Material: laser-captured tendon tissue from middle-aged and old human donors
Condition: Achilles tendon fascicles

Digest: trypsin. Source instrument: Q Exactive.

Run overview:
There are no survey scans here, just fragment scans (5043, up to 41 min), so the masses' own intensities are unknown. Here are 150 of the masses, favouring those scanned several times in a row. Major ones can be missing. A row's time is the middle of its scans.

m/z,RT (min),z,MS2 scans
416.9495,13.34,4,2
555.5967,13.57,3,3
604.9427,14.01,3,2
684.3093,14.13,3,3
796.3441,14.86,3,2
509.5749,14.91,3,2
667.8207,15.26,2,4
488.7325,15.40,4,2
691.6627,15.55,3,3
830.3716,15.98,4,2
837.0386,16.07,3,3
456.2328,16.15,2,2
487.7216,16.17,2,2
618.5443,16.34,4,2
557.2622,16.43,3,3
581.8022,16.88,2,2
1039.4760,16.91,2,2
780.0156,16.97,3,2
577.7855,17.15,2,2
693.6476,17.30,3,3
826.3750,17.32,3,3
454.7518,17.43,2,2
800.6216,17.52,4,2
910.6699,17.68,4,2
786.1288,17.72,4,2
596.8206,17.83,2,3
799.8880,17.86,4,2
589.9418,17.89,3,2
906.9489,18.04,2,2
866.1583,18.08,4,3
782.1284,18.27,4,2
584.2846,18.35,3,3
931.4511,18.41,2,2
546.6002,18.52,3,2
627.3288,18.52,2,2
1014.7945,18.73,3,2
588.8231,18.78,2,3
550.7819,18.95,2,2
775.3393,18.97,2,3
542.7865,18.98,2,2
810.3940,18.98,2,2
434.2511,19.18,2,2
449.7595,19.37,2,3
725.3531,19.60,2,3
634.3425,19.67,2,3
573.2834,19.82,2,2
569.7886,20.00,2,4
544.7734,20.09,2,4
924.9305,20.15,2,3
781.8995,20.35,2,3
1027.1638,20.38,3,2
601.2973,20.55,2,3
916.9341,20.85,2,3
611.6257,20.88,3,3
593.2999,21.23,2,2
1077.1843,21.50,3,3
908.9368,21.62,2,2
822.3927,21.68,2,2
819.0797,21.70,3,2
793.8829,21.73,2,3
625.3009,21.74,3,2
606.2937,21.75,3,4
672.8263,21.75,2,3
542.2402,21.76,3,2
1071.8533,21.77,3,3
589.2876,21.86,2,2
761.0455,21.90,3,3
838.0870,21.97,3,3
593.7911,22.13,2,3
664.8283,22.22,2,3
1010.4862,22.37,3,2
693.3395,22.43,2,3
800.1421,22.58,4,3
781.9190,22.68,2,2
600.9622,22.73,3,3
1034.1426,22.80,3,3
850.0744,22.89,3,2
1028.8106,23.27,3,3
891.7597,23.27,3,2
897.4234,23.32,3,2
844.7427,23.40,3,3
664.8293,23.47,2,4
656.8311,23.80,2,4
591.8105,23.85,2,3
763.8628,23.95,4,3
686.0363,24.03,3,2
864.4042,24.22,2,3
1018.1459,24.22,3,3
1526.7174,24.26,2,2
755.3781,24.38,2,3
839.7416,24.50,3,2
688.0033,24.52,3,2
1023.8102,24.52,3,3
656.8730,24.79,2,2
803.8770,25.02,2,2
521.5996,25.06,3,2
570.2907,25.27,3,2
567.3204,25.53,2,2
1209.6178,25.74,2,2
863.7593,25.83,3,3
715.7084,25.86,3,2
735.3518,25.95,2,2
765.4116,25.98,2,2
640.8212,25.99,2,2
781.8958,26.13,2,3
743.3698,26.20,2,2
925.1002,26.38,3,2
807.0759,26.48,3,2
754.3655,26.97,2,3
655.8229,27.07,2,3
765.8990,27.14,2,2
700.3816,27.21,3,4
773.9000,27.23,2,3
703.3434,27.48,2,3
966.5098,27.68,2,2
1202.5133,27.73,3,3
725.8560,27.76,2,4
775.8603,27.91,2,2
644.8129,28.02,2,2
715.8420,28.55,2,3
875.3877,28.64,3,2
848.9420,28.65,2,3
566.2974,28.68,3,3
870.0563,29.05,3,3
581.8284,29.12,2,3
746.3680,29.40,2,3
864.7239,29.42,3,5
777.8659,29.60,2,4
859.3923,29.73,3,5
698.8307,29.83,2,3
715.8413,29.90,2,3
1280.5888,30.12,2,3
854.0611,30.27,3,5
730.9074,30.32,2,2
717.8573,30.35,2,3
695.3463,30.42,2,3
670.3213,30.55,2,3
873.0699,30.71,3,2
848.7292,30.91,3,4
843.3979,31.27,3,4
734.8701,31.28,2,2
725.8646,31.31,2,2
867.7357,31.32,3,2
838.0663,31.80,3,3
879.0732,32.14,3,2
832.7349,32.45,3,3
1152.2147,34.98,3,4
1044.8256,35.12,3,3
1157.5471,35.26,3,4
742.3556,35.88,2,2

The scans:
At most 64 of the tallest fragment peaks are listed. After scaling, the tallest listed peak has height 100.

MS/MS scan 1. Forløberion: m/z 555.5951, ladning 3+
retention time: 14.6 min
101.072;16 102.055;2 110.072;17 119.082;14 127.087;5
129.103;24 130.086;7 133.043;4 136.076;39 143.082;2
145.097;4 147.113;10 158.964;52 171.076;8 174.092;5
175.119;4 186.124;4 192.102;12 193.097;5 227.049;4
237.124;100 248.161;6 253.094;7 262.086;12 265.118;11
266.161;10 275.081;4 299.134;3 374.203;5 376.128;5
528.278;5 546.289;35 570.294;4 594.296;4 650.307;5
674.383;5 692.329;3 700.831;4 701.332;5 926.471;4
Candidate: TYTC(cam)NVDHKPSNTK (very strong, 99%)
Protein: Immunoglobulin heavy constant gamma 2 (IGHG2, P01859) (or a close relative)
Assigned peaks: 110.072 is imm H | 129.103 is y1-H2O | 130.086 is y1-NH3 | 133.043 is imm C(cam) | 136.076 is imm Y | 147.113 is y1 | 237.124 is a2 | 248.161 is y2 | 253.094 is DH internal | 262.086 is TC(cam) internal | 265.118 is b2 | 266.161 is HK internal | 275.081 is C(cam)N internal | 299.134 is PSN internal | 376.128 is TC(cam)N internal | 528.278 is y5-H2O | 546.289 is y5 | 570.294 is y10++ | 650.307 is y11++ | 674.383 is y6 | 700.831 is y12++ | 701.332 is y12++ 13C | 926.471 is y8

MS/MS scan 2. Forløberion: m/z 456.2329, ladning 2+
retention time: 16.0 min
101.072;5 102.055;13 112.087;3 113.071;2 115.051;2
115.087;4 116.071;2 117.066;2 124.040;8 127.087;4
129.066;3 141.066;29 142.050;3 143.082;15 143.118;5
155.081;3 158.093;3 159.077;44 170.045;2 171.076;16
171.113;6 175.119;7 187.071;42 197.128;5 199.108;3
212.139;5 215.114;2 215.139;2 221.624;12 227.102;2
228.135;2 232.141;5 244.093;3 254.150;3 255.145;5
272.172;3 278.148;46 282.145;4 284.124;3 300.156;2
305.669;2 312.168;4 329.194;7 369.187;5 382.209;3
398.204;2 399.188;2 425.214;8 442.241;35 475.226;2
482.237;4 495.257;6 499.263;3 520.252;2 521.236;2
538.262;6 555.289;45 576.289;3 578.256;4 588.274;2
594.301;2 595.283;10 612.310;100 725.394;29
Candidate: GEIGP(ox)P(ox)GPR (strong, 90%)
Protein: Collagen alpha-1(V) chain (COL5A1, P20908)
Assigned peaks: 102.055 is imm E | 112.087 is imm R-NH3 | 127.087 is GP-CO internal | 143.082 is GP(ox)-CO internal | 143.118 is IG-CO internal | 155.081 is GP internal | 158.093 is y1-NH3 | 159.077 is a2 | 171.076 is GP(ox) internal | 171.113 is IG internal | 175.119 is y1 | 187.071 is b2 | 199.108 is P(ox)P(ox)-CO internal | 221.624 is y4++ | 227.102 is P(ox)P(ox) internal | 255.145 is y2-NH3 | 272.172 is y2 | 278.148 is y5++ | 282.145 is b3-H2O | 284.124 is GP(ox)P(ox) internal | 300.156 is b3 | 312.168 is y3-NH3 | 329.194 is y3 | 425.214 is y4-NH3 | 442.241 is y4 | 538.262 is y5-NH3 | 555.289 is y5 | 595.283 is y6-NH3 | 612.310 is y6 | 725.394 is y7

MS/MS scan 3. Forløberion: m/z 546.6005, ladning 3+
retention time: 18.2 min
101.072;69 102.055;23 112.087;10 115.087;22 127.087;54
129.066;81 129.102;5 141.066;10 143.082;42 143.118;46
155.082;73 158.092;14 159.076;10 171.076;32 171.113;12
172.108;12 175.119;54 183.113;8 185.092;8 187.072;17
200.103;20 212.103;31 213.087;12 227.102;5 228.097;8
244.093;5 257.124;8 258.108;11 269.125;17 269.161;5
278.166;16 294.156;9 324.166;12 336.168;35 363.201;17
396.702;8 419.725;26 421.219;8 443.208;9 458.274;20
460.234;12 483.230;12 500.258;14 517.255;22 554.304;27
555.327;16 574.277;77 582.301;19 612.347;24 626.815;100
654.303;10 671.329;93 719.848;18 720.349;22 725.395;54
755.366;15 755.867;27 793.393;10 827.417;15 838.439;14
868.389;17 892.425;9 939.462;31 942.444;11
Candidate: GAAGEPGRDGVPGGPGMR (very strong, 99%)
Protein: Collagen alpha-1(III) chain (COL3A1, P02461)
Assigned peaks: 101.072 is a2 | 102.055 is imm E | 112.087 is imm R-NH3 | 115.087 is AA-CO internal | 127.087 is PG-CO internal | 129.066 is b2 | 143.082 is AA internal | 155.082 is PG internal | 158.092 is y1-NH3 | 159.076 is GE-CO internal | 172.108 is a3 | 175.119 is y1 | 187.072 is GE internal | 200.103 is b3 | 212.103 is PGG internal | 227.102 is EP internal | 257.124 is b4 | 258.108 is AGE internal | 269.125 is GGPG internal | 336.168 is y7++ | 443.208 is y4-NH3 | 460.234 is y4 | 483.230 is PGRDG internal | 517.255 is y5 | 574.277 is y6 | 582.301 is PGRDGV internal | 626.815 is y13++ | 654.303 is y7-NH3 | 671.329 is y7 | 719.848 is y15++ | 720.349 is y15++ 13C | 755.366 is y16++ | 755.867 is y16++ 13C | 827.417 is y9 | 868.389 is b10 | 942.444 is y10

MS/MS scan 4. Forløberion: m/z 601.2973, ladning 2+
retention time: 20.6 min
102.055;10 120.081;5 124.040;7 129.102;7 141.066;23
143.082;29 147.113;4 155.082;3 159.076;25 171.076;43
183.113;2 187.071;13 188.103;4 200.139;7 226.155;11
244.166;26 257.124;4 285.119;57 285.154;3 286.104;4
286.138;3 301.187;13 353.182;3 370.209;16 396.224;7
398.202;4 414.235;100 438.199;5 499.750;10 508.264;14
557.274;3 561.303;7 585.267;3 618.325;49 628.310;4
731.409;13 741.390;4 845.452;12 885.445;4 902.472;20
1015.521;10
Candidate: GEP(ox)GNIGFP(ox)GPK (strong, 90%)
Protein: Collagen alpha-2(I) chain (COL1A2, P08123)
Assigned peaks: 102.055 is imm E | 120.081 is imm F | 129.102 is y1-H2O | 143.082 is P(ox)G-CO internal | 147.113 is y1 | 155.082 is GP internal | 159.076 is a2 | 171.076 is P(ox)G internal | 187.071 is b2 | 226.155 is y2-H2O | 244.166 is y2 | 285.119 is P(ox)GN internal | 285.154 is GNI internal | 301.187 is y3 | 396.224 is y4-H2O | 398.202 is P(ox)GNI internal | 414.235 is y4 | 499.750 is y10-NH3++ | 508.264 is y10++ | 561.303 is y5 | 618.325 is y6 | 731.409 is y7 | 845.452 is y8 | 885.445 is y9-NH3 | 902.472 is y9 | 1015.521 is y10

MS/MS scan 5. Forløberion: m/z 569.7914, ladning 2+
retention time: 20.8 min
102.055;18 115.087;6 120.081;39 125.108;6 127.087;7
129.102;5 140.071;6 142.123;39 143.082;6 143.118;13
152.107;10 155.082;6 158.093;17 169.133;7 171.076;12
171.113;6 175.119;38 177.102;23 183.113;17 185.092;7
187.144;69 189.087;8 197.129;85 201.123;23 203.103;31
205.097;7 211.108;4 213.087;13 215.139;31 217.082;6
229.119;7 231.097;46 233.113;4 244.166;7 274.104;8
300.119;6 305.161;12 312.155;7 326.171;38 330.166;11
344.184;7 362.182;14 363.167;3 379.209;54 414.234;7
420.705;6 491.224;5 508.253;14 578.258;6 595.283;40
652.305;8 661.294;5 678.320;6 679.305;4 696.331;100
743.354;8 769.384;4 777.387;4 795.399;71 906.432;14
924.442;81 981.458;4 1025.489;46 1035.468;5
Candidate: ITEVTSEGFR (very strong, 99%)
Protein: Collagen alpha-1(XII) chain (COL12A1, Q99715)
Assigned peaks: 102.055 is imm E | 120.081 is imm F | 158.093 is y1-NH3 | 171.076 is TS-H2O internal | 175.119 is y1 | 177.102 is GF-CO internal | 183.113 is VT-H2O internal | 187.144 is a2 | 189.087 is TS internal | 197.129 is b2-H2O | 201.123 is VT internal | 203.103 is TE-CO internal | 205.097 is GF internal | 211.108 is EV-H2O internal | 213.087 is TE-H2O internal | 215.139 is b2 | 217.082 is SE internal | 229.119 is EV internal | 231.097 is TE internal | 274.104 is SEG internal | 305.161 is y2-NH3 | 312.155 is TEV-H2O internal | 326.171 is b3-H2O | 330.166 is TEV internal | 344.184 is b3 | 362.182 is y3-NH3 | 379.209 is y3 | 491.224 is y4-NH3 | 508.253 is y4 | 578.258 is y5-NH3 | 595.283 is y5 | 678.320 is y6-H2O | 679.305 is y6-NH3 | 696.331 is y6 | 777.387 is y7-H2O | 795.399 is y7 | 906.432 is y8-H2O | 924.442 is y8 | 1025.489 is y9

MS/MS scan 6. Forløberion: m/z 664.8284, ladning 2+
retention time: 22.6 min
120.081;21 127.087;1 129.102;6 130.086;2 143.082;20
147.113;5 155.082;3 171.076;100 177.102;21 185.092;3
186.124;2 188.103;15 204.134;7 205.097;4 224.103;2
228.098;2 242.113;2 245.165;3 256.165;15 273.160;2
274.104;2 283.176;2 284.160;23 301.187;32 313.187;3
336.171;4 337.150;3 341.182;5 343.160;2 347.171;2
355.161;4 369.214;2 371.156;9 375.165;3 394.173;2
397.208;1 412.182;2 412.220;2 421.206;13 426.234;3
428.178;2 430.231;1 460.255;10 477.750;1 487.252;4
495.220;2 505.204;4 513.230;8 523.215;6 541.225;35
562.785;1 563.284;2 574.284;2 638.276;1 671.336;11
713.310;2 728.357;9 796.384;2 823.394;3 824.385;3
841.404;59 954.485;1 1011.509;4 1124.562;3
Candidate: GFP(ox)GLP(ox)GPSGEPGK (weak, 45%) / GFP(ox)GIP(ox)GPSGEPGK (weak, 45%)
The sequence fits with Ile and with Leu.
Protein: Collagen alpha-1(I) chain (COL1A1, P02452) (or a close relative)
Assigned peaks under the best match: 120.081 is imm F | 127.087 is GP-CO internal | 129.102 is y1-H2O | 130.086 is y1-NH3 | 143.082 is P(ox)G-CO internal | 147.113 is y1 | 155.082 is GP internal | 171.076 is P(ox)G internal | 177.102 is a2 | 185.092 is PS internal | 186.124 is y2-H2O | 204.134 is y2 | 205.097 is b2 | 224.103 is GPS-H2O internal | 242.113 is GPS internal | 274.104 is SGE internal | 283.176 is y3-H2O | 284.160 is y3-NH3 | 301.187 is y3 | 336.171 is y7++ | 341.182 is GLP(ox)G internal | 347.171 is a4 | 355.161 is P(ox)GPS internal | 371.156 is PSGE internal | 375.165 is b4 | 397.208 is P(ox)GLP(ox) internal | 412.182 is P(ox)GPSG internal | 412.220 is y4-H2O | 421.206 is y9++ | 430.231 is y4 | 477.750 is y10++ | 487.252 is y5 | 541.225 is P(ox)GPSGE internal | 562.785 is y12++ | 563.284 is y12++ 13C | 574.284 is y6 | 671.336 is y7 | 728.357 is y8 | 823.394 is y9-H2O | 841.404 is y9 | 954.485 is y10 | 1011.509 is y11 | 1124.562 is y12

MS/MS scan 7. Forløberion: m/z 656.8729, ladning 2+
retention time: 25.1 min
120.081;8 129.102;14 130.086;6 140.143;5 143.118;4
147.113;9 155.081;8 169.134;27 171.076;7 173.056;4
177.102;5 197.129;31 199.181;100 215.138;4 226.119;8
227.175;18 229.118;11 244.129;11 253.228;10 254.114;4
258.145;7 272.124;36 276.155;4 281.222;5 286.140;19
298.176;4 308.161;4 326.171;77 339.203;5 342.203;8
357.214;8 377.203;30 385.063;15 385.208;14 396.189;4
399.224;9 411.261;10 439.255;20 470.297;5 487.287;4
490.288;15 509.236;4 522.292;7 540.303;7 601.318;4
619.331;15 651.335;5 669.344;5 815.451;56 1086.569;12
Candidate: IIDGVPVEITEK (very strong, 99%)
Protein: Periostin (POSTN, Q15063)
Assigned peaks: 129.102 is y1-H2O | 130.086 is y1-NH3 | 147.113 is y1 | 169.134 is VP-CO internal | 173.056 is DG internal | 197.129 is VP internal | 199.181 is a2 | 215.138 is IT internal | 227.175 is b2 | 229.118 is ID internal | 258.145 is y2-H2O | 272.124 is DGV internal | 276.155 is y2 | 286.140 is IDG internal | 308.161 is PVE-H2O internal | 326.171 is PVE internal | 342.203 is b3 | 377.203 is y3 | 385.208 is IDGV internal | 399.224 is b4 | 439.255 is PVEI internal | 490.288 is y4 | 540.303 is PVEIT internal | 601.318 is y5-H2O | 619.331 is y5 | 669.344 is PVEITE internal | 815.451 is y7 | 1086.569 is y10

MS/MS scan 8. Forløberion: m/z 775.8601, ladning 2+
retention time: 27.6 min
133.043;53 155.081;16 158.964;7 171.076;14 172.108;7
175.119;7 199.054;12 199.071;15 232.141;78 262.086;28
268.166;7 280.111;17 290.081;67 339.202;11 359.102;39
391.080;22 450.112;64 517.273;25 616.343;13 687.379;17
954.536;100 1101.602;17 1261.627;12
Candidate: C(cam)EC(cam)FPGLAVGLDGR (very strong, 99%)
Protein: Fibrillin-1 (FBN1, P35555)
Assigned peaks: 133.043 is a1 | 155.081 is PG internal | 175.119 is y1 | 232.141 is y2 | 262.086 is a2 | 268.166 is PGL internal | 290.081 is b2 | 339.202 is PGLA internal | 450.112 is b3 | 517.273 is y5 | 616.343 is y6 | 687.379 is y7 | 954.536 is y10 | 1101.602 is y11 | 1261.627 is y12

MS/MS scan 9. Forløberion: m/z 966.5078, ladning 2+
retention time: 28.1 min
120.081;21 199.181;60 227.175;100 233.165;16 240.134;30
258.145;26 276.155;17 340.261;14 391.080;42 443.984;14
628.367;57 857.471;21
Candidate: LLLFSDGNSQGATPAAIEK (strong, 90%)
Protein: Collagen alpha-1(VI) chain (COL6A1, P12109)
Assigned peaks: 120.081 is imm F | 199.181 is a2 | 227.175 is b2 | 240.134 is PAA internal | 258.145 is y2-H2O | 276.155 is y2 | 340.261 is b3 | 628.367 is y6 | 857.471 is y9

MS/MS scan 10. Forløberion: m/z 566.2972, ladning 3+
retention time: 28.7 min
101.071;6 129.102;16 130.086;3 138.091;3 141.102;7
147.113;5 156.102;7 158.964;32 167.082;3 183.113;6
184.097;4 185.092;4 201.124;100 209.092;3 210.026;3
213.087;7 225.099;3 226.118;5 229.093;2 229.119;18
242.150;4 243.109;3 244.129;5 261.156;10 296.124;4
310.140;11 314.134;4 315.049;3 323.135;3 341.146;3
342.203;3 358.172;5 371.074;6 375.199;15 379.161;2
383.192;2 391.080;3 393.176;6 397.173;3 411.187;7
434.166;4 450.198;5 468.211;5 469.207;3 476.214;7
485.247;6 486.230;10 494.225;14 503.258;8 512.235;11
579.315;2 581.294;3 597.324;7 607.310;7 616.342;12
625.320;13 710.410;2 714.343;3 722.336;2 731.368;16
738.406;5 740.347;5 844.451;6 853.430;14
Candidate: DLPPDTTLLDLQNNK (very strong, 99%)
Protein: Decorin (DCN, P07585)
Assigned peaks: 101.071 is imm Q | 129.102 is y1-H2O | 130.086 is y1-NH3 | 147.113 is y1 | 185.092 is PD-CO internal | 201.124 is a2 | 213.087 is PD internal | 229.093 is NN internal | 229.119 is b2 | 242.150 is LQ internal | 243.109 is QN internal | 244.129 is y2-NH3 | 261.156 is y2 | 296.124 is PDT-H2O internal | 310.140 is PPD internal | 314.134 is PDT internal | 342.203 is LLD internal | 358.172 is y3-NH3 | 375.199 is y3 | 411.187 is PPDT internal | 485.247 is y4-H2O | 486.230 is y4-NH3 | 503.258 is y4 | 512.235 is PPDTT internal | 616.342 is y5 | 625.320 is PPDTTL internal | 714.343 is y6-NH3 | 722.336 is b7-H2O | 731.368 is y6 | 740.347 is b7 | 844.451 is y7 | 853.430 is b8

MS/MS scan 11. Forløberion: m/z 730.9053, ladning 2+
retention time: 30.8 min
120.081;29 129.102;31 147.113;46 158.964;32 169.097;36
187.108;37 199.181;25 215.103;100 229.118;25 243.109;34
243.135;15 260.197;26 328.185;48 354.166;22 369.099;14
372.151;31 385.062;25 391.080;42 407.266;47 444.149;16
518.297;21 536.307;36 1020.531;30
Candidate: VDLLNQEIEFLK (very strong, 99%)
Protein: Keratin, type II cytoskeletal 2 epidermal (KRT2, P35908) (or a close relative), a common contaminant
Assigned peaks: 120.081 is imm F | 129.102 is y1-H2O | 147.113 is y1 | 187.108 is a2 | 215.103 is b2 | 229.118 is DL internal | 243.109 is NQ internal | 243.135 is EI internal | 260.197 is y2 | 328.185 is b3 | 372.151 is NQE internal | 407.266 is y3 | 518.297 is y4-H2O | 536.307 is y4 | 1020.531 is y8

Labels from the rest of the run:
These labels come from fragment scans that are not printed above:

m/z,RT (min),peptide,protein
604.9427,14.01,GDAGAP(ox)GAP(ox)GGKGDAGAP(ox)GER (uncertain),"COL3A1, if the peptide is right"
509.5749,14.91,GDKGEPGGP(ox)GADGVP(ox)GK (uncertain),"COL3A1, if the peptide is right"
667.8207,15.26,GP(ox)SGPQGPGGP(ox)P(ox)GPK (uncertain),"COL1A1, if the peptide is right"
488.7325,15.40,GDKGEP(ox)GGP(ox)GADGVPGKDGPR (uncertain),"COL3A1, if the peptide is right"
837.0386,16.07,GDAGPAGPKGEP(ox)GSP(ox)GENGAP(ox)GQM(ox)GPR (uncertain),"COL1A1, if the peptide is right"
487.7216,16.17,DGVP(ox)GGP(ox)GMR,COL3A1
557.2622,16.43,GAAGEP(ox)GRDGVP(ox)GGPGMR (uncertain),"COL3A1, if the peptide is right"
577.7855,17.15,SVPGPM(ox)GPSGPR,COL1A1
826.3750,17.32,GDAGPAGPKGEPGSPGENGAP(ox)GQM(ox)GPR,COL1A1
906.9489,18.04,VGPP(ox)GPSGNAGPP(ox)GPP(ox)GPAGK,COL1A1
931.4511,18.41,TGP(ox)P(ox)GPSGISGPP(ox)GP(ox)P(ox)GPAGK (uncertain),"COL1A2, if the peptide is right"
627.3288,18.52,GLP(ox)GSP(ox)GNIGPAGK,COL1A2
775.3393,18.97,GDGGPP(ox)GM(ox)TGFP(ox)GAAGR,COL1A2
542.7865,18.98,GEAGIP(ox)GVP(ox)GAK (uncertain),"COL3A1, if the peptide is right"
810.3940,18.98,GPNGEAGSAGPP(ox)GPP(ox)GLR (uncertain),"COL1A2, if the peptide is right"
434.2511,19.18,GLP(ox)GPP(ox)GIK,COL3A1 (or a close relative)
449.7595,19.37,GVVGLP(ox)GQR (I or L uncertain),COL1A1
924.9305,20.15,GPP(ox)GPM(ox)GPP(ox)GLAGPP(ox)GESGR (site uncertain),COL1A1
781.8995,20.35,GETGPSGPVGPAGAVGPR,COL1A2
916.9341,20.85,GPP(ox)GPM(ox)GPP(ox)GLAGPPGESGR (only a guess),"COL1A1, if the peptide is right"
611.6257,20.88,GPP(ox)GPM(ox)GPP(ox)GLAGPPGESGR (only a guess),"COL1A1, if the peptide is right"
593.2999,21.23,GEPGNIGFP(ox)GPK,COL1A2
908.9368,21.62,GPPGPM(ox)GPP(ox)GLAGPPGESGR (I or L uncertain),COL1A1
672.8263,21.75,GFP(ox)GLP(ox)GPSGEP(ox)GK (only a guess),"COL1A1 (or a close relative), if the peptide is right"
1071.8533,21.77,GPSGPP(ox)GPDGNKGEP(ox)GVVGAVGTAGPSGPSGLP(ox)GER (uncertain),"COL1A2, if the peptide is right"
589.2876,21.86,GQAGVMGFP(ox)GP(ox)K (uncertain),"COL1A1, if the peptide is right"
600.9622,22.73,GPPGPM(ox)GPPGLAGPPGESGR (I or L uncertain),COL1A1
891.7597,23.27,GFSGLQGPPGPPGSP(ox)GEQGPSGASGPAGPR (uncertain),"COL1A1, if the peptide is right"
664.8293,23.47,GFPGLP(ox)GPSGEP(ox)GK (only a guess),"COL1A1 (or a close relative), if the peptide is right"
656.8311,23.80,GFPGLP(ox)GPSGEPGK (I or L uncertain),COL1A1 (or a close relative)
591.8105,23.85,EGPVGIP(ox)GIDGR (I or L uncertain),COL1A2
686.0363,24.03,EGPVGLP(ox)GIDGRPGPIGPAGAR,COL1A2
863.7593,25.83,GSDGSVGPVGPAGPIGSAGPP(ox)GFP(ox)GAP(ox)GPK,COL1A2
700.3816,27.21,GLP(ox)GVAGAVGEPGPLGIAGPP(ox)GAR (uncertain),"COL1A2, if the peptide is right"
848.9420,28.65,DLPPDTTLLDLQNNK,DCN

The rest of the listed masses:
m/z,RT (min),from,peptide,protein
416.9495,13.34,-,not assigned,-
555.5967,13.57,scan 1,TYTC(cam)NVDHKPSNTK,IGHG2 (or a close relative)
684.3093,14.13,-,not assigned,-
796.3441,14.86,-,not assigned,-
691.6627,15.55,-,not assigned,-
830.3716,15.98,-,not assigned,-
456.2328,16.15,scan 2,GEIGP(ox)P(ox)GPR,COL5A1
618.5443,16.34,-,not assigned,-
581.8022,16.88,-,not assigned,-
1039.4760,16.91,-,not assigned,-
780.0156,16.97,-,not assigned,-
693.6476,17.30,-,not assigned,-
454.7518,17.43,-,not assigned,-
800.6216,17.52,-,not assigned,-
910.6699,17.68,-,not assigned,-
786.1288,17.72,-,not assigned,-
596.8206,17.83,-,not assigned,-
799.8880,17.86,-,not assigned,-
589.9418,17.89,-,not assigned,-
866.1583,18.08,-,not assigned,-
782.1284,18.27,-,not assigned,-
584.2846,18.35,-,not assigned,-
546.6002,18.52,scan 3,GAAGEPGRDGVPGGPGMR,COL3A1
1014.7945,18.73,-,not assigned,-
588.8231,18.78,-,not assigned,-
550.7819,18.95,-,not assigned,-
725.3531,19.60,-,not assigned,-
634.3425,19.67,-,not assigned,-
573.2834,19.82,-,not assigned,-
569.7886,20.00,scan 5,ITEVTSEGFR,COL12A1
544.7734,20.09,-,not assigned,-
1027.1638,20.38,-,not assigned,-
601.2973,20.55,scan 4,GEP(ox)GNIGFP(ox)GPK,COL1A2
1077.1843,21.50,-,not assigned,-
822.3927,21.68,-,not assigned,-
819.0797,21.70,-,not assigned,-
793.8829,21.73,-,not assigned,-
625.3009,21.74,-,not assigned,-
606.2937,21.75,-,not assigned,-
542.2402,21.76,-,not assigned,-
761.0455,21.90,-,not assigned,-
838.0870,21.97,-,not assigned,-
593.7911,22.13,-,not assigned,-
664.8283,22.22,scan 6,GFP(ox)GLP(ox)GPSGEPGK (I or L uncertain),COL1A1 (or a close relative)
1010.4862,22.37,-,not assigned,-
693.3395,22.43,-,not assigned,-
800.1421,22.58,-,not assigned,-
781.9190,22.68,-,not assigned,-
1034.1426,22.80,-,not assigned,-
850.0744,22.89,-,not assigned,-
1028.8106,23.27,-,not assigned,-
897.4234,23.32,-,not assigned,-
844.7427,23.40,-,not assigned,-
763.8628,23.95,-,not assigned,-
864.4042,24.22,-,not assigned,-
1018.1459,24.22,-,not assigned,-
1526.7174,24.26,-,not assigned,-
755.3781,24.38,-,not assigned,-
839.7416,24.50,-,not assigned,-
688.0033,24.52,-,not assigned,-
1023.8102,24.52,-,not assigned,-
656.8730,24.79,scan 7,IIDGVPVEITEK,POSTN
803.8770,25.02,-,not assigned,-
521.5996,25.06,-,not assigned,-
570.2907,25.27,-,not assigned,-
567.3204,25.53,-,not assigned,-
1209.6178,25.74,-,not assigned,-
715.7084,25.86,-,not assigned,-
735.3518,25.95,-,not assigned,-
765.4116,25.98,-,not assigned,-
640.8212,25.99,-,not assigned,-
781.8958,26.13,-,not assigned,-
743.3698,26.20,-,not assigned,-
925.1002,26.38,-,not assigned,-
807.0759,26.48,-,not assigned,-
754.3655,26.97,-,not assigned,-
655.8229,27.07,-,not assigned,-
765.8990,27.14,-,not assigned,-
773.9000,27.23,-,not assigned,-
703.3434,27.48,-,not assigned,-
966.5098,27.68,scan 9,LLLFSDGNSQGATPAAIEK,COL6A1
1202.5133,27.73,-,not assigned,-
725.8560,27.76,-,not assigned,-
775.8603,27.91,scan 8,C(cam)EC(cam)FPGLAVGLDGR,FBN1
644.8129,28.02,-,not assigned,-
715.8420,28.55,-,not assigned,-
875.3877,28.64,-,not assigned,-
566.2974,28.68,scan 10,DLPPDTTLLDLQNNK,DCN
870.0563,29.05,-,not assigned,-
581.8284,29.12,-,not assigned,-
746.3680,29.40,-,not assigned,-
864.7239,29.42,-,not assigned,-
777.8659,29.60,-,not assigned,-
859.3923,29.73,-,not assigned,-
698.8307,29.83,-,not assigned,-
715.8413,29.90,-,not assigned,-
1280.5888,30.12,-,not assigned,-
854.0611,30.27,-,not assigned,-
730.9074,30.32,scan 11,VDLLNQEIEFLK,"KRT2 (or a close relative), a contaminant"
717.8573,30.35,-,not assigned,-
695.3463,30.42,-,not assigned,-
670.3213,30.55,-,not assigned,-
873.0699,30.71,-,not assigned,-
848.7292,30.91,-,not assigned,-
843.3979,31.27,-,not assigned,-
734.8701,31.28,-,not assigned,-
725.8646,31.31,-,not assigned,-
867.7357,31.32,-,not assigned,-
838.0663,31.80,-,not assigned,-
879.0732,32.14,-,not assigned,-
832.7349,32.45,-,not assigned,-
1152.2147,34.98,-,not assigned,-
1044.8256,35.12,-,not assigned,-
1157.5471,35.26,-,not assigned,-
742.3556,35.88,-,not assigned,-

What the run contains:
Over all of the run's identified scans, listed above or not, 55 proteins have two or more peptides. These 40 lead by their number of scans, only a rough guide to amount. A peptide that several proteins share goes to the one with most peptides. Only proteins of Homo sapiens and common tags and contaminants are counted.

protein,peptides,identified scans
"Collagen alpha-1(I) chain (COL1A1, P02452)",54,155
"Collagen alpha-2(I) chain (COL1A2, P08123)",54,142
"Collagen alpha-1(III) chain (COL3A1, P02461)",44,111
"Collagen alpha-3(VI) chain (COL6A3, P12111)",74,88
"Collagen alpha-1(XII) chain (COL12A1, Q99715)",26,27
"Albumin (ALB, P02768)",23,26
"Decorin (DCN, P07585)",14,24
"Keratin, type I cytoskeletal 10 (KRT10, P13645), a common contaminant",18,22
"Collagen alpha-1(VI) chain (COL6A1, P12109)",13,21
"Fibrillin-1 (FBN1, P35555)",19,20
"Keratin, type II cytoskeletal 1 (KRT1, P04264), a common contaminant",17,19
"Stromelysin-1 (MMP3, P08254)",16,18
"Collagen alpha-2(VI) chain (COL6A2, P12110)",14,18
"Cartilage oligomeric matrix protein (COMP, P49747)",13,16
"Biglycan (BGN, P21810)",11,15
"Periostin (POSTN, Q15063)",13,14
"Cartilage intermediate layer protein 1 (CILP, O75339)",13,14
"Collagen alpha-2(V) chain (COL5A2, P05997)",9,12
"Collagen alpha-1(V) chain (COL5A1, P20908)",8,12
"Prolargin (PRELP, P51888)",8,12
"Keratin, type II cytoskeletal 2 epidermal (KRT2, P35908), a common contaminant",11,11
"Lumican (LUM, P51884)",9,11
"Keratin, type I cytoskeletal 9 (KRT9, P35527), a common contaminant",8,10
"Immunoglobulin heavy constant alpha 1 (IGHA1, P01876)",7,8
"Cartilage intermediate layer protein 2 (CILP2, Q8IUL8)",7,8
"Collagen alpha-1(XIV) chain (COL14A1, Q05707)",7,7
"Vimentin (VIM, P08670)",7,7
"Serum amyloid P-component (APCS, P02743)",6,7
"Metalloproteinase inhibitor 3 (TIMP3, P35625)",6,7
"Thrombospondin-1 (THBS1, P07996)",6,6
"Asporin (ASPN, Q9BXN1)",5,6
"Actin, cytoplasmic 2 (ACTG1, P63261) (or a close relative)",5,5
"Clusterin (CLU, P10909)",5,5
Immunoglobulin gamma-1 heavy chain (P0DOX5) (or a close relative),5,5
"Fibromodulin (FMOD, Q06828)",5,5
"Thrombospondin-4 (THBS4, P35443)",5,5
"Trypsin (P00761, Sus scrofa), a common contaminant",4,5
"Alpha-1-antitrypsin (SERPINA1, P01009)",4,4
"Serotransferrin (TF, P02787)",4,4
"Fibronectin (FN1, P02751)",4,4